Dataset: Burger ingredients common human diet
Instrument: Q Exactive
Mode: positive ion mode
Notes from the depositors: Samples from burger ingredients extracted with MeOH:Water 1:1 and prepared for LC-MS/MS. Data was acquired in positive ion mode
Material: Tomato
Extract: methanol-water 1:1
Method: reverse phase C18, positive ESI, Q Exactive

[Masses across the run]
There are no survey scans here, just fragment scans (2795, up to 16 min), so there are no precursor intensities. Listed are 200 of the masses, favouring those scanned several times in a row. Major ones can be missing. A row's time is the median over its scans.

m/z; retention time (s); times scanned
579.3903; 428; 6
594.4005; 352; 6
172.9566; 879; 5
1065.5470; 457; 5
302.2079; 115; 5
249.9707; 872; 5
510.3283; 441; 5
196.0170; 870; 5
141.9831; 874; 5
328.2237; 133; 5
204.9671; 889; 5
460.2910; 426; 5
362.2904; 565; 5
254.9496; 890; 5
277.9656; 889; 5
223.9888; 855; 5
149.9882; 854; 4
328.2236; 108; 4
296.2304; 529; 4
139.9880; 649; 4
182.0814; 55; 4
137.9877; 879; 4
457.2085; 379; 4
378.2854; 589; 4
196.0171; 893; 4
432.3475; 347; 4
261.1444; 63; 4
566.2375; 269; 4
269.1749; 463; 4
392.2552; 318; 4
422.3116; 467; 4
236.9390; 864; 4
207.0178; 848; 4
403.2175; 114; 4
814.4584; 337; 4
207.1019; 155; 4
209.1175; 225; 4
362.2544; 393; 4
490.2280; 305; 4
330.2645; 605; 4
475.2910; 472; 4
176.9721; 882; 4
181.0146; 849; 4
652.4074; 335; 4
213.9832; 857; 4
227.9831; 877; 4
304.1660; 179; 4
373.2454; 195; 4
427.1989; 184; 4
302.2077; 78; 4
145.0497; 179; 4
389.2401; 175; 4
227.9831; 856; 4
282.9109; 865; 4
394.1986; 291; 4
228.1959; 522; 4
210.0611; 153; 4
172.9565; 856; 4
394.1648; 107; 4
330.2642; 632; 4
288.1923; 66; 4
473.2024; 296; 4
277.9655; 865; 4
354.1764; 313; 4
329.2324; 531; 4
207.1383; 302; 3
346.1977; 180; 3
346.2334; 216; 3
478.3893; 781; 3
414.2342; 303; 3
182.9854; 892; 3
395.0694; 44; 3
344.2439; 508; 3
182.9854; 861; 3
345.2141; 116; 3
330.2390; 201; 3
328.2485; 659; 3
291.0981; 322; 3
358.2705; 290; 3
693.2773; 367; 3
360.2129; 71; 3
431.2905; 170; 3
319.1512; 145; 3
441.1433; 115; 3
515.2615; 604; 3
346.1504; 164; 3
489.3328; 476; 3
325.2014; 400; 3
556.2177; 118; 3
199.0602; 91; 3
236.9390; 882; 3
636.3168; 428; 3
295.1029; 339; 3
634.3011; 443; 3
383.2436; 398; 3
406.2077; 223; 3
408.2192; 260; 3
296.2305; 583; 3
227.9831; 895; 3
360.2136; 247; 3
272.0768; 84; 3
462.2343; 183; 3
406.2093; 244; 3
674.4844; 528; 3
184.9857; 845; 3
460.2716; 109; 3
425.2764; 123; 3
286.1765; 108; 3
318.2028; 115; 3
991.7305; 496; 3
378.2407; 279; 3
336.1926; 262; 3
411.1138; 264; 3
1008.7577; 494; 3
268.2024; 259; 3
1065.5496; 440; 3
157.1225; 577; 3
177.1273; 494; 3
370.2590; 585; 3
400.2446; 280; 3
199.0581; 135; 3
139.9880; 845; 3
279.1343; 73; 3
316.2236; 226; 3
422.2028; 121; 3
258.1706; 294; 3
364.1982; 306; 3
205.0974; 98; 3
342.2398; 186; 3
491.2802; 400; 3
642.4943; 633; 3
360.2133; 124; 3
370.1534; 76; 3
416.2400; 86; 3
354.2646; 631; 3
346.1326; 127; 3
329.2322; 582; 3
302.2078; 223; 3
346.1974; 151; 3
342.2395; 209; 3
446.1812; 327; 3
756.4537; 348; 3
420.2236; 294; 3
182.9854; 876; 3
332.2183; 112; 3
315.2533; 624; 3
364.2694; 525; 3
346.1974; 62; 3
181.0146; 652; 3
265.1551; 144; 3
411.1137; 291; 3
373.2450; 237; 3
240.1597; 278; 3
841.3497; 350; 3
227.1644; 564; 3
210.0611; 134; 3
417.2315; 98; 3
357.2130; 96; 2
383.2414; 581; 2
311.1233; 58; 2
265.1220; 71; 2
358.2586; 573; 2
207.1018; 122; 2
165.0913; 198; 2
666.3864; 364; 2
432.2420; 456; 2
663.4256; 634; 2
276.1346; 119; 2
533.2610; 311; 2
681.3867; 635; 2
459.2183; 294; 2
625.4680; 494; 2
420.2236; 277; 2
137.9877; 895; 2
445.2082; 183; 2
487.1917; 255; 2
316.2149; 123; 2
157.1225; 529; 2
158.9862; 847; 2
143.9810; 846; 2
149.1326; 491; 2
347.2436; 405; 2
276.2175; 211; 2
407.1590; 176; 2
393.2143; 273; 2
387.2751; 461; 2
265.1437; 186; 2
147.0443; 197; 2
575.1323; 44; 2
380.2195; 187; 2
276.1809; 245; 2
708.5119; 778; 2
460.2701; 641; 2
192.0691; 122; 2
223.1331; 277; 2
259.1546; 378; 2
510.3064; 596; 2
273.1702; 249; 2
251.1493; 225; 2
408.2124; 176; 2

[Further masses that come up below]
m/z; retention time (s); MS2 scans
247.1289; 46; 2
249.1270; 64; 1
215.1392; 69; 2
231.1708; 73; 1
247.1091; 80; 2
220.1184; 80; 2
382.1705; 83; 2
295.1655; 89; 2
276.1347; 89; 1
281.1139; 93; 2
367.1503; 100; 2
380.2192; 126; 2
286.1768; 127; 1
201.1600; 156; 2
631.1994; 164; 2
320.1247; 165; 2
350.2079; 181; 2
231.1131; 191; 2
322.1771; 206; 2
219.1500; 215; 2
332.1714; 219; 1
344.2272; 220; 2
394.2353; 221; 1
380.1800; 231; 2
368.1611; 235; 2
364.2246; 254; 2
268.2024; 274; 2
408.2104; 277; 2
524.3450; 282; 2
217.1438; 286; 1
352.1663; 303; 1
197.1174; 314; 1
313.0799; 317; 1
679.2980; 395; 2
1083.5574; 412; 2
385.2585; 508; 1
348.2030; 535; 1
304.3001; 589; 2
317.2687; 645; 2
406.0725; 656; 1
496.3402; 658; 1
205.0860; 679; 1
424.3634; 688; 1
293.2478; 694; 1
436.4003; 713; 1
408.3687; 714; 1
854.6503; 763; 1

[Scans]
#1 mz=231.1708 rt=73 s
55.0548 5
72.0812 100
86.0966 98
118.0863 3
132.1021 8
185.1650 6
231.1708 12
C11H22N2O3, seen as [M+H]+. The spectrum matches ValylIsoleucine, CCC(C)C(NC(=O)C(N)C(C)C)C(=O)O (MSI level 2). Ambiguous: Leucylvaline (CC(C)CC(N)C(=O)NC(C(=O)O)C(C)C) fits too. Compound class: Organic acids and derivatives / Carboxylic acids and derivatives.
Annotated peaks:
  m/z 55.0548 C4H7+
  m/z 72.0812 C4H10N+
  m/z 86.0966 C5H12N+
  m/z 132.1021 C6H14NO2+
  m/z 185.1650 C10H21N2O+
  m/z 231.1708 C11H23N2O3+ (precursor)

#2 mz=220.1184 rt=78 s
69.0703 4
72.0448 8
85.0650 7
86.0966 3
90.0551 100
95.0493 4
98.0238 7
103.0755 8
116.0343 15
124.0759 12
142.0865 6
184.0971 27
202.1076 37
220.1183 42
[M+H]+, C9H17NO5, CC(C)(CO)C(O)C(=O)NCCC(=O)O, pantothenic acid [level 2]. Class: Organooxygen compounds.
Annotated peaks:
  m/z 69.0703 C5H9+
  m/z 72.0448 C3H6NO+
  m/z 85.0650 C5H9O+
  m/z 86.0966 C5H12N+
  m/z 90.0551 C3H8NO2+
  m/z 95.0493 C6H7O+
  m/z 98.0238 C4H4NO2+
  m/z 103.0755 C5H11O2+ (piece *C(O)C(C)(C)CO)
  m/z 116.0343 C4H6NO3+ (piece *C(=O)NCCC(=O)O)
  m/z 124.0759 C7H10NO+
  m/z 142.0865 C7H12NO2+
  m/z 184.0971 C9H14NO3+
  m/z 202.1076 C9H16NO4+
  m/z 220.1183 C9H18NO5+ (precursor)

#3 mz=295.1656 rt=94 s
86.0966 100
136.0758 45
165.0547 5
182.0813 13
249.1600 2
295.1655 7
[M+H]+ of Ile-Tyr (C15H22N2O4); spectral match. CCC(C)C(N)C(=O)NC(Cc1ccc(O)cc1)C(=O)O Stereochemistry is not determined.
Annotated peaks:
  m/z 86.0966 C5H12N+
  m/z 136.0758 C8H10NO+
  m/z 165.0547 C9H9O3+
  m/z 182.0813 C9H12NO3+
  m/z 249.1600 C14H21N2O2+
  m/z 295.1655 C15H23N2O4+ (precursor)

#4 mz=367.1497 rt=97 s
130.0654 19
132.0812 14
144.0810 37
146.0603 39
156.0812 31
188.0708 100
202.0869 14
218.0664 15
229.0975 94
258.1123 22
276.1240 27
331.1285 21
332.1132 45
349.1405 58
[M+H]+ of C17H22N2O7; probably 1-beta-D-Glucopyranosyl-L-tryptophan, NC(Cc1cn(C2OC(CO)C(O)C(O)C2O)c2ccccc12)C(=O)O or a near isomer.
Annotated peaks:
  m/z 130.0654 C9H8N+
  m/z 132.0812 C9H10N+
  m/z 144.0810 C10H10N+
  m/z 146.0603 C9H8NO+
  m/z 156.0812 C11H10N+
  m/z 188.0708 C11H10NO2+
  m/z 202.0869 C12H12NO2+
  m/z 218.0664 C8H12NO6+
  m/z 229.0975 C13H13N2O2+
  m/z 258.1123 C15H16NO3+
  m/z 276.1240 C15H18NO4+
  m/z 331.1285 C17H19N2O5+
  m/z 332.1132 C17H18NO6+
  m/z 349.1405 C17H21N2O6+

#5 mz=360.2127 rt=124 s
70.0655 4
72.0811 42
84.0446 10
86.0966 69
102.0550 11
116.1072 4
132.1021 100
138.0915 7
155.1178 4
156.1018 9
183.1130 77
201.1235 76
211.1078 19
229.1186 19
[M+H]+ of C16H29N3O6; a weak lead is Glu-Val-Leu, CC(C)CC(NC(=O)C(NC(=O)C(N)CCC(=O)O)C(C)C)C(=O)O or something close to it. Likely class: Carboxylic acids and derivatives.
Chance of each structure for C16H29N3O6 [M+H]+:
  0.36 Glu-Val-Leu, CC(C)CC(NC(=O)C(NC(=O)C(N)CCC(=O)O)C(C)C)C(=O)O
  0.05 Glu-Val-Ile, CCC(C)C(NC(=O)C(NC(=O)C(N)CCC(=O)O)C(C)C)C(=O)O
  0.59 other
Annotated peaks:
  m/z 72.0811 C4H10N+
  m/z 84.0446 C4H6NO+
  m/z 86.0966 C5H12N+
  m/z 102.0550 C4H8NO2+
  m/z 132.1021 C6H14NO2+
  m/z 138.0915 C8H12NO+
  m/z 156.1018 C8H14NO2+
  m/z 183.1130 C9H15N2O2+
  m/z 201.1235 C9H17N2O3+
  m/z 211.1078 C10H15N2O3+
  m/z 229.1186 C10H17N2O4+

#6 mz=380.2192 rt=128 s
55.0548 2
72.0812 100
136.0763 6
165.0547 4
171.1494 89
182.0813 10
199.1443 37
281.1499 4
[M+H]+ of C19H29N3O5; probably Val-Val-Tyr, CC(C)C(N)C(=O)NC(C(=O)NC(Cc1ccc(O)cc1)C(=O)O)C(C)C or a near isomer. Likely class: Polypeptides.
Annotated peaks:
  m/z 72.0812 C4H10N+
  m/z 136.0763 C8H10NO+
  m/z 165.0547 C9H9O3+
  m/z 171.1494 C9H19N2O+
  m/z 182.0813 C9H12NO3+
  m/z 199.1443 C10H19N2O2+
  m/z 281.1499 C14H21N2O4+

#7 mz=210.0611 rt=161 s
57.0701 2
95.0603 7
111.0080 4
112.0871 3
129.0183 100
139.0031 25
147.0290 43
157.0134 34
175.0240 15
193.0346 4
Citric acid, C6H8O7, [M+NH4]+, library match (level 2). SMILES O=C(O)CC(O)(CC(=O)O)C(=O)O.
Annotated peaks:
  m/z 111.0080 C5H3O3+
  m/z 129.0183 C5H5O4+
  m/z 147.0290 C5H7O5+
  m/z 157.0134 C6H5O5+
  m/z 175.0240 C6H7O6+
  m/z 193.0346 C6H9O7+

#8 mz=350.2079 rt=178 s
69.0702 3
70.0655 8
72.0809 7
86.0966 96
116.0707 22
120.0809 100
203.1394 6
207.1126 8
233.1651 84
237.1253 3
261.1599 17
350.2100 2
[M+H]+ of C18H27N3O4; a weak lead is Phe-Ile-Ala, CCC(C)C(NC(=O)C(N)Cc1ccccc1)C(=O)NC(C)C(=O)O or something close to it.
Chance of each structure for C18H27N3O4 [M+H]+:
  0.07 Phe-Ile-Ala, CCC(C)C(NC(=O)C(N)Cc1ccccc1)C(=O)NC(C)C(=O)O
  0.06 Leu-Phe-Ala, CC(C)CC(N)C(=O)NC(Cc1ccccc1)C(=O)NC(C)C(=O)O
  0.04 Ile-Phe-Ala, CCC(C)C(N)C(=O)NC(Cc1ccccc1)C(=O)NC(C)C(=O)O
  0.03 Phe-Ala-Ile, CCC(C)C(NC(=O)C(C)NC(=O)C(N)Cc1ccccc1)C(=O)O
  0.80 other
Annotated peaks:
  m/z 70.0655 C4H8N+
  m/z 72.0809 C4H10N+
  m/z 86.0966 C5H12N+
  m/z 116.0707 C5H10NO2+
  m/z 120.0809 C8H10N+
  m/z 203.1394 C9H19N2O3+
  m/z 207.1126 C11H15N2O2+
  m/z 233.1651 C14H21N2O+
  m/z 261.1599 C15H21N2O2+
  m/z 350.2100 C18H28N3O4+ (precursor)

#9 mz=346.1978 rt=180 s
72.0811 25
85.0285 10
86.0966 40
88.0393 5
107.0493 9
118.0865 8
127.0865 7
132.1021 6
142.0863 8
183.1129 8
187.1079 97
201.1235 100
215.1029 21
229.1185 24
[M+H]+ of C15H27N3O6; a weak lead is Asp-Leu-Val, CC(C)CC(NC(=O)C(N)CC(=O)O)C(=O)NC(C(=O)O)C(C)C or something close to it.
Chance of each structure for C15H27N3O6 [M+H]+:
  0.08 Asp-Leu-Val, CC(C)CC(NC(=O)C(N)CC(=O)O)C(=O)NC(C(=O)O)C(C)C
  0.07 Asp-Ile-Val, CCC(C)C(NC(=O)C(N)CC(=O)O)C(=O)NC(C(=O)O)C(C)C
  0.85 other
Annotated peaks:
  m/z 72.0811 C4H10N+
  m/z 85.0285 C4H5O2+
  m/z 86.0966 C5H12N+
  m/z 88.0393 C3H6NO2+
  m/z 107.0493 C7H7O+
  m/z 118.0865 C5H12NO2+
  m/z 127.0865 C6H11N2O+
  m/z 132.1021 C6H14NO2+
  m/z 142.0863 C7H12NO2+
  m/z 183.1129 C9H15N2O2+
  m/z 187.1079 C8H15N2O3+
  m/z 201.1235 C9H17N2O3+
  m/z 215.1029 C9H15N2O4+
  m/z 229.1185 C10H17N2O4+

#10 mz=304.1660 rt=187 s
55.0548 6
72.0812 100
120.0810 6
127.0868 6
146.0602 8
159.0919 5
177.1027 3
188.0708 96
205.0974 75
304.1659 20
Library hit: Val-trp; C16H21N3O3; [M+H]+; CC(C)C(N)C(=O)NC(Cc1c[nH]c2ccccc12)C(=O)O. A positional isomer or stereoisomer could give the same spectrum.
Annotated peaks:
  m/z 55.0548 C4H7+
  m/z 72.0812 C4H10N+ valine immonium
  m/z 120.0810 C8H10N+
  m/z 127.0868 C6H11N2O+
  m/z 146.0602 C9H8NO+
  m/z 159.0919 C10H11N2+ tryptophan immonium
  m/z 188.0708 C11H10NO2+ (piece *C(Cc1c[nH]c2ccccc12)C(=O)O)
  m/z 205.0974 C11H13N2O2+ (piece *NC(Cc1c[nH]c2ccccc12)C(=O)O)
  m/z 304.1659 C16H22N3O3+ (precursor)

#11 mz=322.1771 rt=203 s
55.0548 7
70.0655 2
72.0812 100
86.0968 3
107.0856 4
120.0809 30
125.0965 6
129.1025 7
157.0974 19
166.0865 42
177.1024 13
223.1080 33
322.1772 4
[M+H]+ of C16H23N3O4; probably Val-Gly-Phe, CC(C)C(N)C(=O)NCC(=O)NC(Cc1ccccc1)C(=O)O or a near isomer. Likely class: Polypeptides.
Annotated peaks:
  m/z 55.0548 C4H7+
  m/z 72.0812 C4H10N+
  m/z 120.0809 C8H10N+
  m/z 125.0965 C8H13O+
  m/z 129.1025 C6H13N2O+
  m/z 157.0974 C7H13N2O2+
  m/z 166.0865 C9H12NO2+
  m/z 177.1024 C10H13N2O+
  m/z 223.1080 C11H15N2O3+
  m/z 322.1772 C16H24N3O4+ (precursor)

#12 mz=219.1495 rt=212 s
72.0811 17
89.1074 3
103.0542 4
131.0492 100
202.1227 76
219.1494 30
Tentatively Cinnamoyl putrescin, NCCCCNC(=O)C=Cc1ccccc1 (C13H18N2O, [M+H]+). Likely class: Cinnamic acids and derivatives.
Chance of each structure for C13H18N2O [M+H]+:
  0.67 Cinnamoyl putrescin, NCCCCNC(=O)C=Cc1ccccc1
  0.33 other
Annotated peaks:
  m/z 72.0811 C4H10N+
  m/z 103.0542 C8H7+
  m/z 131.0492 C9H7O+
  m/z 202.1227 C13H16NO+
  m/z 219.1494 C13H19N2O+ (precursor)

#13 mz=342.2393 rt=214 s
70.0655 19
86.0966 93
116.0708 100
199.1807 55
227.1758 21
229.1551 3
[M+H]+ of C17H31N3O4; a weak lead is Ile-Ile-Pro, CCC(C)C(N)C(=O)NC(C(=O)N1CCCC1C(=O)O)C(C)CC or something close to it. Likely class: Carboxylic acids and derivatives.
Chance of each structure for C17H31N3O4 [M+H]+:
  0.25 Ile-Ile-Pro, CCC(C)C(N)C(=O)NC(C(=O)N1CCCC1C(=O)O)C(C)CC
  0.08 Ile-Leu-Pro, CCC(C)C(N)C(=O)NC(CC(C)C)C(=O)N1CCCC1C(=O)O
  0.05 Leu-Ile-Pro, CCC(C)C(NC(=O)C(N)CC(C)C)C(=O)N1CCCC1C(=O)O
  0.05 Leu-Leu-Pro, CC(C)CC(N)C(=O)NC(CC(C)C)C(=O)N1CCCC1C(=O)O
  0.57 other
Annotated peaks:
  m/z 70.0655 C4H8N+
  m/z 86.0966 C5H12N+
  m/z 116.0708 C5H10NO2+
  m/z 199.1807 C11H23N2O+
  m/z 227.1758 C12H23N2O2+

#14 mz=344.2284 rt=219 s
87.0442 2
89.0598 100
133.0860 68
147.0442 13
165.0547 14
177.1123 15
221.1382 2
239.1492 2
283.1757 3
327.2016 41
[M+NH4]+ of C14H30O8: heptaethylene glycol, OCCOCCOCCOCCOCCOCCOCCO. Likely class: Organooxygen compounds.
Chance of each structure for C14H30O8 [M+NH4]+:
  0.95 heptaethylene glycol, OCCOCCOCCOCCOCCOCCOCCO
  0.05 other
Annotated peaks:
  m/z 89.0598 C4H9O2+ (piece *CCOCCO)
  m/z 133.0860 C6H13O3+ (piece *CCOCCOCCO)
  m/z 147.0442 C9H7O2+
  m/z 165.0547 C9H9O3+
  m/z 177.1123 C8H17O4+ (piece *CCOCCOCCOCCO)
  m/z 327.2016 C14H31O8+

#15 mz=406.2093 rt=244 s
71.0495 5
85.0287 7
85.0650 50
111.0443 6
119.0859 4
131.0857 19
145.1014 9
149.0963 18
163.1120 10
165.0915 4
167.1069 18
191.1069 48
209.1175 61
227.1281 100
[M+NH4]+ of 12:4+3O fatty acyl hexoside (C18H28O9); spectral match. O=C(O)CC1CCC(=O)C1CC=CCCOC1OC(CO)C(O)C(O)C1O Regioisomers cannot be ruled out by MS2.
Annotated peaks:
  m/z 71.0495 C4H7O+
  m/z 85.0287 C4H5O2+
  m/z 85.0650 C5H9O+
  m/z 111.0443 C6H7O2+
  m/z 119.0859 C9H11+
  m/z 131.0857 C10H11+
  m/z 145.1014 C11H13+
  m/z 149.0963 C10H13O+
  m/z 163.1120 C11H15O+
  m/z 165.0915 C10H13O2+
  m/z 167.1069 C10H15O2+
  m/z 191.1069 C12H15O2+
  m/z 209.1175 C12H17O3+
  m/z 227.1281 C12H19O4+

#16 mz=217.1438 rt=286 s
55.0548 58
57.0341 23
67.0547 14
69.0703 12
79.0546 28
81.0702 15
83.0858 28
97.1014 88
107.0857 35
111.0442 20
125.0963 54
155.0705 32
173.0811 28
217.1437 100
A weak lead: MG 8:0;O, C11H22O5, [M+H-H2O]+.
Annotated peaks:
  m/z 55.0548 C4H7+
  m/z 57.0341 C3H5O+
  m/z 67.0547 C5H7+
  m/z 69.0703 C5H9+
  m/z 79.0546 C6H7+
  m/z 81.0702 C6H9+
  m/z 83.0858 C6H11+
  m/z 97.1014 C7H13+
  m/z 107.0857 C8H11+
  m/z 111.0442 C6H7O2+
  m/z 125.0963 C8H13O+
  m/z 155.0705 C8H11O3+
  m/z 173.0811 C8H13O4+
  m/z 217.1437 C11H21O4+ (precursor)

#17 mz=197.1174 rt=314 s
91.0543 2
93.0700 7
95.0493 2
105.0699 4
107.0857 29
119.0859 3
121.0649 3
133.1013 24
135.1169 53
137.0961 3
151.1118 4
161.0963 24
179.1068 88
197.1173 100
Putatively Loliolide (C11H16O3, [M+H]+): CC1(C)CC(O)CC2(C)OC(=O)C=C12. Belongs to Benzofurans.
Annotated peaks:
  m/z 91.0543 C7H7+
  m/z 93.0700 C7H9+
  m/z 95.0493 C6H7O+
  m/z 105.0699 C8H9+
  m/z 107.0857 C8H11+
  m/z 119.0859 C9H11+
  m/z 121.0649 C8H9O+
  m/z 133.1013 C10H13+
  m/z 135.1169 C10H15+
  m/z 137.0961 C9H13O+
  m/z 151.1118 C10H15O+
  m/z 161.0963 C11H13O+
  m/z 179.1068 C11H15O2+
  m/z 197.1173 C11H17O3+ (precursor)

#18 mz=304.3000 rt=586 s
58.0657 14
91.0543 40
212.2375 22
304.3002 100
[M]+ of C21H38N: Benzododecinium, CCCCCCCCCCCC[N+](C)(C)Cc1ccccc1, or an isomer much like it. Likely class: Benzene and substituted derivatives.
Annotated peaks:
  m/z 58.0657 C3H8N+
  m/z 91.0543 C7H7+
  m/z 212.2375 C14H30N+
  m/z 304.3002 C21H38N+ (precursor)

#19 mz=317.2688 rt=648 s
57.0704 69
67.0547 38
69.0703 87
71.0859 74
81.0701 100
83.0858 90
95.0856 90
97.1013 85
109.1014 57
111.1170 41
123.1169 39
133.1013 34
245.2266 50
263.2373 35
[M+H]+ of C18H36O4. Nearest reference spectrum 9,10-Dihydroxystearic acid, CCCCCCCCC(O)C(O)CCCCCCCC(=O)O; the fit is partial, so an isomer is as likely. Branching and double-bond position are not determined by this spectrum.
Annotated peaks:
  m/z 57.0704 C4H9+
  m/z 67.0547 C5H7+
  m/z 69.0703 C5H9+
  m/z 71.0859 C5H11+
  m/z 81.0701 C6H9+
  m/z 83.0858 C6H11+
  m/z 95.0856 C7H11+
  m/z 97.1013 C7H13+
  m/z 109.1014 C8H13+
  m/z 263.2373 C18H31O+

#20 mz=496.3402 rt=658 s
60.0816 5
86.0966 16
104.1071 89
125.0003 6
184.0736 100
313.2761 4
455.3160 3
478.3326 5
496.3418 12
lysophosphatidylcholine; LPC 16:0; C24H50NO7P; [M+H]+.
Annotated peaks:
  m/z 60.0816 C3H10N+
  m/z 86.0966 C5H12N+
  m/z 104.1071 C5H14NO+
  m/z 125.0003 C2H6O4P+
  m/z 184.0736 C5H15NO4P+
  m/z 496.3418 C24H51NO7P+ (precursor)

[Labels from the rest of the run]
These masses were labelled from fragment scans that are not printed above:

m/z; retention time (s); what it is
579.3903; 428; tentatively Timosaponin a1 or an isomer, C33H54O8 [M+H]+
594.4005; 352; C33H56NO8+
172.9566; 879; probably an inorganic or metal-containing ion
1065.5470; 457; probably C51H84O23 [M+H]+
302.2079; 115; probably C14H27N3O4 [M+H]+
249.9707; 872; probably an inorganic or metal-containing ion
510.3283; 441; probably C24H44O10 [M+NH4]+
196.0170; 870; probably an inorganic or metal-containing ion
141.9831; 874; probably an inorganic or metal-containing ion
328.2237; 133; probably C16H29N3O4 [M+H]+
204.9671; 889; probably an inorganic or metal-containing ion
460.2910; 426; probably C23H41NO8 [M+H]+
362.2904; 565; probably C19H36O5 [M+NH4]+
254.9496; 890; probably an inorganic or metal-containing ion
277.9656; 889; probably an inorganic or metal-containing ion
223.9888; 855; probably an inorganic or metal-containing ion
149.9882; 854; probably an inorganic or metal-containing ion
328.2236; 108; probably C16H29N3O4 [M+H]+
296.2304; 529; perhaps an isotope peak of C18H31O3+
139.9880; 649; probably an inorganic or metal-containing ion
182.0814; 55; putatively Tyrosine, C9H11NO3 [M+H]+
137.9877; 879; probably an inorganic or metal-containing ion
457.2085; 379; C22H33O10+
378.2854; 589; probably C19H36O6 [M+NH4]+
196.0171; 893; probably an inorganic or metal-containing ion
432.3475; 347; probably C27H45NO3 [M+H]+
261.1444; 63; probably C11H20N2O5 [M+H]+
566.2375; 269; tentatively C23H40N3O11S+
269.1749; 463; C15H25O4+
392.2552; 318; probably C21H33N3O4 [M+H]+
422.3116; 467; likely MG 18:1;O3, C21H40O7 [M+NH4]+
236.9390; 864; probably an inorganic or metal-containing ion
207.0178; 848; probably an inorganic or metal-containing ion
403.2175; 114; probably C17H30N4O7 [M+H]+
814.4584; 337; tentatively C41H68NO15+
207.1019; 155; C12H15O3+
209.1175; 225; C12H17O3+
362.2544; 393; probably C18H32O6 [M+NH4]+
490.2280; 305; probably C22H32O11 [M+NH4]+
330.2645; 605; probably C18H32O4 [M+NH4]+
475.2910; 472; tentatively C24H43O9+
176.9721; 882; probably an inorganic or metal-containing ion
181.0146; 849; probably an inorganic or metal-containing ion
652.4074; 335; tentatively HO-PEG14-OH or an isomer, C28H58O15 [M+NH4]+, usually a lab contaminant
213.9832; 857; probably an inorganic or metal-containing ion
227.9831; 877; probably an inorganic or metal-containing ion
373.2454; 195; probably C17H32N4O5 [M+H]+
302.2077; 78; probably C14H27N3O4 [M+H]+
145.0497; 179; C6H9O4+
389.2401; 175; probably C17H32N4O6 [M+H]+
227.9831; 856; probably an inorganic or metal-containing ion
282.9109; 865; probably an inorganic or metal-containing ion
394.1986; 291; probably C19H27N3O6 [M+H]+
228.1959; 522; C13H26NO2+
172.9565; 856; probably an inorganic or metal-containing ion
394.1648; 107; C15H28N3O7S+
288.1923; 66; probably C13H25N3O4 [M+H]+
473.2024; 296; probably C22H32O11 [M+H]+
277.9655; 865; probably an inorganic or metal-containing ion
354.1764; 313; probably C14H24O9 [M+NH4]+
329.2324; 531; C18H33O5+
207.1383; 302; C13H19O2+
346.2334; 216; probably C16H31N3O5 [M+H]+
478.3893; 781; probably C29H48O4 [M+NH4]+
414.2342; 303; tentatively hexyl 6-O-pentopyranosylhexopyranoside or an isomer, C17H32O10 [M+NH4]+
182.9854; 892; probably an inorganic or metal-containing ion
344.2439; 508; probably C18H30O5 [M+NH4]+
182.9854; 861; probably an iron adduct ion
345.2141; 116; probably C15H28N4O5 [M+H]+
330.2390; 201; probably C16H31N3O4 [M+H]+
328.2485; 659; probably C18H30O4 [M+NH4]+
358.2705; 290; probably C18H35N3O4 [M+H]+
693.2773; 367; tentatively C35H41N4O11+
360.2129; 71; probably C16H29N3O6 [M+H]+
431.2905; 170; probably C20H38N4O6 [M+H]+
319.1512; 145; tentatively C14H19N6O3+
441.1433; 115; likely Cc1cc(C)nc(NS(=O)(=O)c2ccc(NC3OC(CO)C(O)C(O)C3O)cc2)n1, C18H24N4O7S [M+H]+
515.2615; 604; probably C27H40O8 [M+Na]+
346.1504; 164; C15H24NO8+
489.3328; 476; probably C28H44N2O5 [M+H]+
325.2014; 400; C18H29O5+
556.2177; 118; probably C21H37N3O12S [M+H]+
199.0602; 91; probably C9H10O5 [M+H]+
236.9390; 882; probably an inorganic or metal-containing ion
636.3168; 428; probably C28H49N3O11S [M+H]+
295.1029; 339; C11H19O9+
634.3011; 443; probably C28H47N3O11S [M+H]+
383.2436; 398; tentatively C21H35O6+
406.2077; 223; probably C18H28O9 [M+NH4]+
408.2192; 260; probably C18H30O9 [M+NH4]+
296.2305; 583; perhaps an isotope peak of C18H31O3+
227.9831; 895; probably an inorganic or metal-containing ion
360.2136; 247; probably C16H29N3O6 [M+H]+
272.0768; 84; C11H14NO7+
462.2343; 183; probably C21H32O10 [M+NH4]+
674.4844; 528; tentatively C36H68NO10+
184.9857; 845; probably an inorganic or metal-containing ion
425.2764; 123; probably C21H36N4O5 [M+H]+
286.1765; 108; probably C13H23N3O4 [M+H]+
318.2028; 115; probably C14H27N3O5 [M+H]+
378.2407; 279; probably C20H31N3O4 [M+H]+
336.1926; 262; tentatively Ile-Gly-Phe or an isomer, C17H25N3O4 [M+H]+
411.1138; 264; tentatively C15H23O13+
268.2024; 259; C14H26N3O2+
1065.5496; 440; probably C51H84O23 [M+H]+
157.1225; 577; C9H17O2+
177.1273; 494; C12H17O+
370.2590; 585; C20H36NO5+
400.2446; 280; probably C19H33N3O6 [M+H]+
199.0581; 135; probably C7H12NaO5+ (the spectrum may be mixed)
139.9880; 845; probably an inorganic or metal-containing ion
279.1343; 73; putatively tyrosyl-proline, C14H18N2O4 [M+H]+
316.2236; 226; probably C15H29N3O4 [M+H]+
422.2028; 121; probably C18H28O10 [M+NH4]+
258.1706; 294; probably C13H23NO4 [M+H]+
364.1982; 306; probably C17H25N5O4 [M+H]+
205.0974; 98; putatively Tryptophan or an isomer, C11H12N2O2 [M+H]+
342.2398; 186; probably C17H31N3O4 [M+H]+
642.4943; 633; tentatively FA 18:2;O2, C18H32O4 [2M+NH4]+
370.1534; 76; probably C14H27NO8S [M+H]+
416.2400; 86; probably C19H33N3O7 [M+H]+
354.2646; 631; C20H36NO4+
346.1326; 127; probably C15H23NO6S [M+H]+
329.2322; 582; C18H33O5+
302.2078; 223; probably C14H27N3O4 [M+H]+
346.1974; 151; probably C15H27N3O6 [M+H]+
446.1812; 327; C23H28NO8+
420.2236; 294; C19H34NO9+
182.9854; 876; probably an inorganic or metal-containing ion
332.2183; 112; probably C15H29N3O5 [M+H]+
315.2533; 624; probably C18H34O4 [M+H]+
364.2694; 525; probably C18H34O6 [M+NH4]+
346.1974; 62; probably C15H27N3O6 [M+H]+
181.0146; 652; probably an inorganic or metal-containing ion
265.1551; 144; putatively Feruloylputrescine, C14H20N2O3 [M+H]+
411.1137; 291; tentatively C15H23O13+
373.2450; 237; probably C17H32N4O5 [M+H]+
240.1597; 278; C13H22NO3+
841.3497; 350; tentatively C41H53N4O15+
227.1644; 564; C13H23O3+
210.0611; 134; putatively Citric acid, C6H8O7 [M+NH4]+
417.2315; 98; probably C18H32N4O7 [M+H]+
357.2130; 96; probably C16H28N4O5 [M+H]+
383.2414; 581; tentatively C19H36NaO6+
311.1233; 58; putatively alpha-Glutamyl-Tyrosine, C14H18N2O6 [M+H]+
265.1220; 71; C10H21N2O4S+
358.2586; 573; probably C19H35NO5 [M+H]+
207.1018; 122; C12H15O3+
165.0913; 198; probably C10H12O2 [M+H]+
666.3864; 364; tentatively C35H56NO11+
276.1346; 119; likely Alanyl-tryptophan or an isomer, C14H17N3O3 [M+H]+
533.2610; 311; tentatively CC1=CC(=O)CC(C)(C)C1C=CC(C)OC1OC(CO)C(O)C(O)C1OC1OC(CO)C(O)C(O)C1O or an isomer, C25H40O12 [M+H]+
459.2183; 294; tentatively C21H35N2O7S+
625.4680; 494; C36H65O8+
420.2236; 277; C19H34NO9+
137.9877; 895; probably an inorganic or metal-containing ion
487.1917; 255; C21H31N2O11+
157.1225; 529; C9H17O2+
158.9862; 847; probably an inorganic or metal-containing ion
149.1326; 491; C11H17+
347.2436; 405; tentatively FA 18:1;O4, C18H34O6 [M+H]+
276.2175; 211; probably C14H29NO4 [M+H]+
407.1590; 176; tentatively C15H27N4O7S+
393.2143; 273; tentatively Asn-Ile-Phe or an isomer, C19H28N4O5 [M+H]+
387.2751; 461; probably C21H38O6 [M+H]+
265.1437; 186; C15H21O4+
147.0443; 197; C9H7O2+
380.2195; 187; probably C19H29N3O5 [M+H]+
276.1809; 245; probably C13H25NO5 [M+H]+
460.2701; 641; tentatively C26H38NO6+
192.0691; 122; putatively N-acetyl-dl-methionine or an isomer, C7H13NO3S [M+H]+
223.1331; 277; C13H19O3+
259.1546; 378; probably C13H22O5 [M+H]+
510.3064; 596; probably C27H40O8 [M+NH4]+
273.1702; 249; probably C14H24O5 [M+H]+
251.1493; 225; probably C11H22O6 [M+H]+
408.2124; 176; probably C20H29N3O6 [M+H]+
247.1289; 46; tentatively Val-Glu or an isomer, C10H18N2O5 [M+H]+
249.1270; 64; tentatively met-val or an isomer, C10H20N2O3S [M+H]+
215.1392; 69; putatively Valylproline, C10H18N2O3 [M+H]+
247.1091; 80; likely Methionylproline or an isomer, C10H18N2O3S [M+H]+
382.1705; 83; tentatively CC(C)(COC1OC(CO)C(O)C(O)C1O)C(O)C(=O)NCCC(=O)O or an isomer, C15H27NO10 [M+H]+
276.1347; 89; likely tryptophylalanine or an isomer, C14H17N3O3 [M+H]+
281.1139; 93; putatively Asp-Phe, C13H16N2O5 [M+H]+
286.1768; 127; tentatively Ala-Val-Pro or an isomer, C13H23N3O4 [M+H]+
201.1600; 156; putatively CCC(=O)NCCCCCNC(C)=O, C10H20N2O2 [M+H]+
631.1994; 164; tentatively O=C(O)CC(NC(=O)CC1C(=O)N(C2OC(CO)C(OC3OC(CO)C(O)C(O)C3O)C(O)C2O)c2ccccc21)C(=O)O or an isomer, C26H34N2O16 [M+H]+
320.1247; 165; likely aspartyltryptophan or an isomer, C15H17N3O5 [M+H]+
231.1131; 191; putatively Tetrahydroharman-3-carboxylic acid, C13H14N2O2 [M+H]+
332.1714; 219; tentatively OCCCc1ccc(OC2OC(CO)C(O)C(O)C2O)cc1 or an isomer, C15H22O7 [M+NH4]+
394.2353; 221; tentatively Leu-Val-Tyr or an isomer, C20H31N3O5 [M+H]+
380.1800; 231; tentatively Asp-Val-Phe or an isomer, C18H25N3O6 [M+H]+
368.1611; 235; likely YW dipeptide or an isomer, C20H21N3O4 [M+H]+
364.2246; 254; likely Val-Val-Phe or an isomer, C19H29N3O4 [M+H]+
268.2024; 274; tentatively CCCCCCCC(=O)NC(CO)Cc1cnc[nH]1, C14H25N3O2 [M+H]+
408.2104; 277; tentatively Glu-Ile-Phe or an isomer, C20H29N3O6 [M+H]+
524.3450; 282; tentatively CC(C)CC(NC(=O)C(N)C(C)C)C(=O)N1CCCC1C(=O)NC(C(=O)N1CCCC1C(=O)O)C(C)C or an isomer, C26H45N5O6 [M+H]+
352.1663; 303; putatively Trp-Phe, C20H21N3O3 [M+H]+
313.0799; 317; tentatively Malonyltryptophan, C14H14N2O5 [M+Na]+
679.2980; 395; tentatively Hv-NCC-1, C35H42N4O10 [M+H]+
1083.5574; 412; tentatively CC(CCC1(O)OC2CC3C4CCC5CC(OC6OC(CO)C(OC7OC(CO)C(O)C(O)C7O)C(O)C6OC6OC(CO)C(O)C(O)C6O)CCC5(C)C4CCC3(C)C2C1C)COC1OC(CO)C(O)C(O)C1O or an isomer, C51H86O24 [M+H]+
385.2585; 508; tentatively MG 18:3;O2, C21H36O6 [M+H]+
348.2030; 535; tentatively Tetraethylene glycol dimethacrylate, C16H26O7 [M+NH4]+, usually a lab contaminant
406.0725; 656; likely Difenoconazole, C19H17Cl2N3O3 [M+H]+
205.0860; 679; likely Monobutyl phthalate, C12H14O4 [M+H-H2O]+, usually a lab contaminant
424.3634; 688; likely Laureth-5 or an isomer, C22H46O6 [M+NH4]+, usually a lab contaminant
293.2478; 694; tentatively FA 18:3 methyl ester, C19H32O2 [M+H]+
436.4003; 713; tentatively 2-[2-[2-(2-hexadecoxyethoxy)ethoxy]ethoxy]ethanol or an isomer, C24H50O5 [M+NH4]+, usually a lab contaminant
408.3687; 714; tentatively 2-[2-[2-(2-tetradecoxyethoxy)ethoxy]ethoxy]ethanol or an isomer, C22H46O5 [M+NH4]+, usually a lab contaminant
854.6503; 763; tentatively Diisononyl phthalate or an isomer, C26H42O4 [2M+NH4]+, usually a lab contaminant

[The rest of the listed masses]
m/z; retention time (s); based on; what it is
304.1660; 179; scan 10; putatively Val-trp, C16H21N3O3 [M+H]+
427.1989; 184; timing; probably [M+H-H2O]+ of the molecule that gives 462.2343 (C21H32O10)
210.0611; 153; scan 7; putatively Citric acid, C6H8O7 [M+NH4]+
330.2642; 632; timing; probably [M+NH4]+ of the molecule that gives 642.4943 (tentatively FA 18:2;O2)
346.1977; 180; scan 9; tentatively Asp-Leu-Val or an isomer, C15H27N3O6 [M+H]+
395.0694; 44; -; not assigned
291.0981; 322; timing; probably [M+H]+ of the molecule that gives 313.0799 (tentatively Malonyltryptophan)
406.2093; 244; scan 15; putatively 12:4+3O fatty acyl hexoside or an isomer, C18H28O9 [M+NH4]+
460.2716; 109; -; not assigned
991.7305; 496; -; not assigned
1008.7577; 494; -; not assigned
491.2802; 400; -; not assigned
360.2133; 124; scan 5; tentatively Glu-Val-Leu or an isomer, C16H29N3O6 [M+H]+
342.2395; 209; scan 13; tentatively Ile-Ile-Pro or an isomer, C17H31N3O4 [M+H]+
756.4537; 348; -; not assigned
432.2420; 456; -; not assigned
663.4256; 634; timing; probably [2M+K]+ of the molecule that gives 642.4943 (tentatively FA 18:2;O2)
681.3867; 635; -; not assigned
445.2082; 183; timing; probably [M+H]+ of the molecule that gives 462.2343 (C21H32O10)
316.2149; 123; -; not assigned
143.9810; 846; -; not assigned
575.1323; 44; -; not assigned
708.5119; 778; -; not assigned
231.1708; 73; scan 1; putatively ValylIsoleucine or an isomer, C11H22N2O3 [M+H]+
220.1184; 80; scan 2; putatively pantothenic acid, C9H17NO5 [M+H]+
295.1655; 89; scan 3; putatively Ile-Tyr or an isomer, C15H22N2O4 [M+H]+
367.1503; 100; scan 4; likely 1-beta-D-Glucopyranosyl-L-tryptophan or an isomer, C17H22N2O7 [M+H]+
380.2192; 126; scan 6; likely Val-Val-Tyr or an isomer, C19H29N3O5 [M+H]+
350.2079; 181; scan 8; tentatively Phe-Ile-Ala or an isomer, C18H27N3O4 [M+H]+
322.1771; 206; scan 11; likely Val-Gly-Phe or an isomer, C16H23N3O4 [M+H]+
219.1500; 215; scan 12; tentatively Cinnamoyl putrescin, C13H18N2O [M+H]+
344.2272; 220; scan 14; heptaethylene glycol, C14H30O8 [M+NH4]+, usually a lab contaminant
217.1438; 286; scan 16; tentatively MG 8:0;O, C11H22O5 [M+H-H2O]+
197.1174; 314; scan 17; putatively Loliolide, C11H16O3 [M+H]+
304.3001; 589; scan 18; Benzododecinium or an isomer, C21H38N [M]+, usually a lab contaminant
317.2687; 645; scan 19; tentatively 9,10-Dihydroxystearic acid or an isomer, C18H36O4 [M+H]+
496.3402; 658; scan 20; LPC 16:0, C24H50NO7P [M+H]+

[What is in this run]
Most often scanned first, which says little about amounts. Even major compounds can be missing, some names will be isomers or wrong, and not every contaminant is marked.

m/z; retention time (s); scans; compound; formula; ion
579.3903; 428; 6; tentatively Timosaponin a1 or an isomer; C33H54O8; [M+H]+
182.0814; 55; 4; putatively Tyrosine; C9H11NO3; [M+H]+
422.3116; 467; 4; likely MG 18:1;O3; C21H40O7; [M+NH4]+
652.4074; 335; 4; tentatively HO-PEG14-OH or an isomer, usually a lab contaminant; C28H58O15; [M+NH4]+
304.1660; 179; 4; putatively Val-trp; C16H21N3O3; [M+H]+
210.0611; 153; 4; putatively Citric acid; C6H8O7; [M+NH4]+
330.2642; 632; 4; tentatively FA 18:2;O2; C18H32O4; probably [M+NH4]+
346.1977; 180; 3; tentatively Asp-Leu-Val or an isomer; C15H27N3O6; [M+H]+
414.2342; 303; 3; tentatively hexyl 6-O-pentopyranosylhexopyranoside or an isomer; C17H32O10; [M+NH4]+
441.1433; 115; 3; likely Cc1cc(C)nc(NS(=O)(=O)c2ccc(NC3OC(CO)C(O)C(O)C3O)cc2)n1; C18H24N4O7S; [M+H]+
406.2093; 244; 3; putatively 12:4+3O fatty acyl hexoside or an isomer; C18H28O9; [M+NH4]+
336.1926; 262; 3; tentatively Ile-Gly-Phe or an isomer; C17H25N3O4; [M+H]+
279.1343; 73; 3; putatively tyrosyl-proline; C14H18N2O4; [M+H]+
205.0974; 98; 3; putatively Tryptophan or an isomer; C11H12N2O2; [M+H]+
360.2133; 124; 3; tentatively Glu-Val-Leu or an isomer; C16H29N3O6; [M+H]+
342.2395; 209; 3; tentatively Ile-Ile-Pro or an isomer; C17H31N3O4; [M+H]+
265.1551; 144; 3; putatively Feruloylputrescine; C14H20N2O3; [M+H]+
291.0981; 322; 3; tentatively Malonyltryptophan; C14H14N2O5; probably [M+H]+
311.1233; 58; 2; putatively alpha-Glutamyl-Tyrosine; C14H18N2O6; [M+H]+
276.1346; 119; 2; likely Alanyl-tryptophan or an isomer; C14H17N3O3; [M+H]+
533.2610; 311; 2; tentatively CC1=CC(=O)CC(C)(C)C1C=CC(C)OC1OC(CO)C(O)C(O)C1OC1OC(CO)C(O)C(O)C1O or an isomer; C25H40O12; [M+H]+
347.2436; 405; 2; tentatively FA 18:1;O4; C18H34O6; [M+H]+
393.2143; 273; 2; tentatively Asn-Ile-Phe or an isomer; C19H28N4O5; [M+H]+
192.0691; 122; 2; putatively N-acetyl-dl-methionine or an isomer; C7H13NO3S; [M+H]+
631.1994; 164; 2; tentatively O=C(O)CC(NC(=O)CC1C(=O)N(C2OC(CO)C(OC3OC(CO)C(O)C(O)C3O)C(O)C2O)c2ccccc21)C(=O)O or an isomer; C26H34N2O16; [M+H]+
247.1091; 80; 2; likely Methionylproline or an isomer; C10H18N2O3S; [M+H]+
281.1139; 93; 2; putatively Asp-Phe; C13H16N2O5; [M+H]+
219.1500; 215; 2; tentatively Cinnamoyl putrescin; C13H18N2O; [M+H]+
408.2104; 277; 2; tentatively Glu-Ile-Phe or an isomer; C20H29N3O6; [M+H]+
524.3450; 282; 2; tentatively CC(C)CC(NC(=O)C(N)C(C)C)C(=O)N1CCCC1C(=O)NC(C(=O)N1CCCC1C(=O)O)C(C)C or an isomer; C26H45N5O6; [M+H]+
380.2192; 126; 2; likely Val-Val-Tyr or an isomer; C19H29N3O5; [M+H]+
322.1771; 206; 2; likely Val-Gly-Phe or an isomer; C16H23N3O4; [M+H]+
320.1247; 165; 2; likely aspartyltryptophan or an isomer; C15H17N3O5; [M+H]+
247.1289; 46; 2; tentatively Val-Glu or an isomer; C10H18N2O5; [M+H]+
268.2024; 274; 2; tentatively CCCCCCCC(=O)NC(CO)Cc1cnc[nH]1; C14H25N3O2; [M+H]+
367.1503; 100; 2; likely 1-beta-D-Glucopyranosyl-L-tryptophan or an isomer; C17H22N2O7; [M+H]+
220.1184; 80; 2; putatively pantothenic acid; C9H17NO5; [M+H]+
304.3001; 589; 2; Benzododecinium or an isomer, usually a lab contaminant; C21H38N; [M]+
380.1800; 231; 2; tentatively Asp-Val-Phe or an isomer; C18H25N3O6; [M+H]+
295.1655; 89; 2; putatively Ile-Tyr or an isomer; C15H22N2O4; [M+H]+
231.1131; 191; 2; putatively Tetrahydroharman-3-carboxylic acid; C13H14N2O2; [M+H]+
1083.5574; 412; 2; tentatively CC(CCC1(O)OC2CC3C4CCC5CC(OC6OC(CO)C(OC7OC(CO)C(O)C(O)C7O)C(O)C6OC6OC(CO)C(O)C(O)C6O)CCC5(C)C4CCC3(C)C2C1C)COC1OC(CO)C(O)C(O)C1O or an isomer; C51H86O24; [M+H]+
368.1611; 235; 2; likely YW dipeptide or an isomer; C20H21N3O4; [M+H]+
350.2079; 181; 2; tentatively Phe-Ile-Ala or an isomer; C18H27N3O4; [M+H]+
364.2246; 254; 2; likely Val-Val-Phe or an isomer; C19H29N3O4; [M+H]+
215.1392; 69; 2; putatively Valylproline; C10H18N2O3; [M+H]+
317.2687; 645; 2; tentatively 9,10-Dihydroxystearic acid or an isomer; C18H36O4; [M+H]+
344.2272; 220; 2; heptaethylene glycol, usually a lab contaminant; C14H30O8; [M+NH4]+
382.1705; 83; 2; tentatively CC(C)(COC1OC(CO)C(O)C(O)C1O)C(O)C(=O)NCCC(=O)O or an isomer; C15H27NO10; [M+H]+
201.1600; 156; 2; putatively CCC(=O)NCCCCCNC(C)=O; C10H20N2O2; [M+H]+
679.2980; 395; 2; tentatively Hv-NCC-1; C35H42N4O10; [M+H]+
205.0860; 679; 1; likely Monobutyl phthalate, usually a lab contaminant; C12H14O4; [M+H-H2O]+
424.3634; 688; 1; likely Laureth-5 or an isomer, usually a lab contaminant; C22H46O6; [M+NH4]+
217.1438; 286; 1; tentatively MG 8:0;O; C11H22O5; [M+H-H2O]+
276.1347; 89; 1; likely tryptophylalanine or an isomer; C14H17N3O3; [M+H]+
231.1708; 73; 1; putatively ValylIsoleucine or an isomer; C11H22N2O3; [M+H]+
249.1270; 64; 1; tentatively met-val or an isomer; C10H20N2O3S; [M+H]+
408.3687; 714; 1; tentatively 2-[2-[2-(2-tetradecoxyethoxy)ethoxy]ethoxy]ethanol or an isomer, usually a lab contaminant; C22H46O5; [M+NH4]+
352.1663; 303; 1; putatively Trp-Phe; C20H21N3O3; [M+H]+
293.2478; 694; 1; tentatively FA 18:3 methyl ester; C19H32O2; [M+H]+
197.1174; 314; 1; putatively Loliolide; C11H16O3; [M+H]+
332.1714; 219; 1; tentatively OCCCc1ccc(OC2OC(CO)C(O)C(O)C2O)cc1 or an isomer; C15H22O7; [M+NH4]+
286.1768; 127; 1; tentatively Ala-Val-Pro or an isomer; C13H23N3O4; [M+H]+
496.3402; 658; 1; LPC 16:0; C24H50NO7P; [M+H]+
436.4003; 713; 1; tentatively 2-[2-[2-(2-hexadecoxyethoxy)ethoxy]ethoxy]ethanol or an isomer, usually a lab contaminant; C24H50O5; [M+NH4]+
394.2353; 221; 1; tentatively Leu-Val-Tyr or an isomer; C20H31N3O5; [M+H]+
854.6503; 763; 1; tentatively Diisononyl phthalate or an isomer, usually a lab contaminant; C26H42O4; [2M+NH4]+
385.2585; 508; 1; tentatively MG 18:3;O2; C21H36O6; [M+H]+
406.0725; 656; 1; likely Difenoconazole; C19H17Cl2N3O3; [M+H]+
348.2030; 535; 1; tentatively Tetraethylene glycol dimethacrylate, usually a lab contaminant; C16H26O7; [M+NH4]+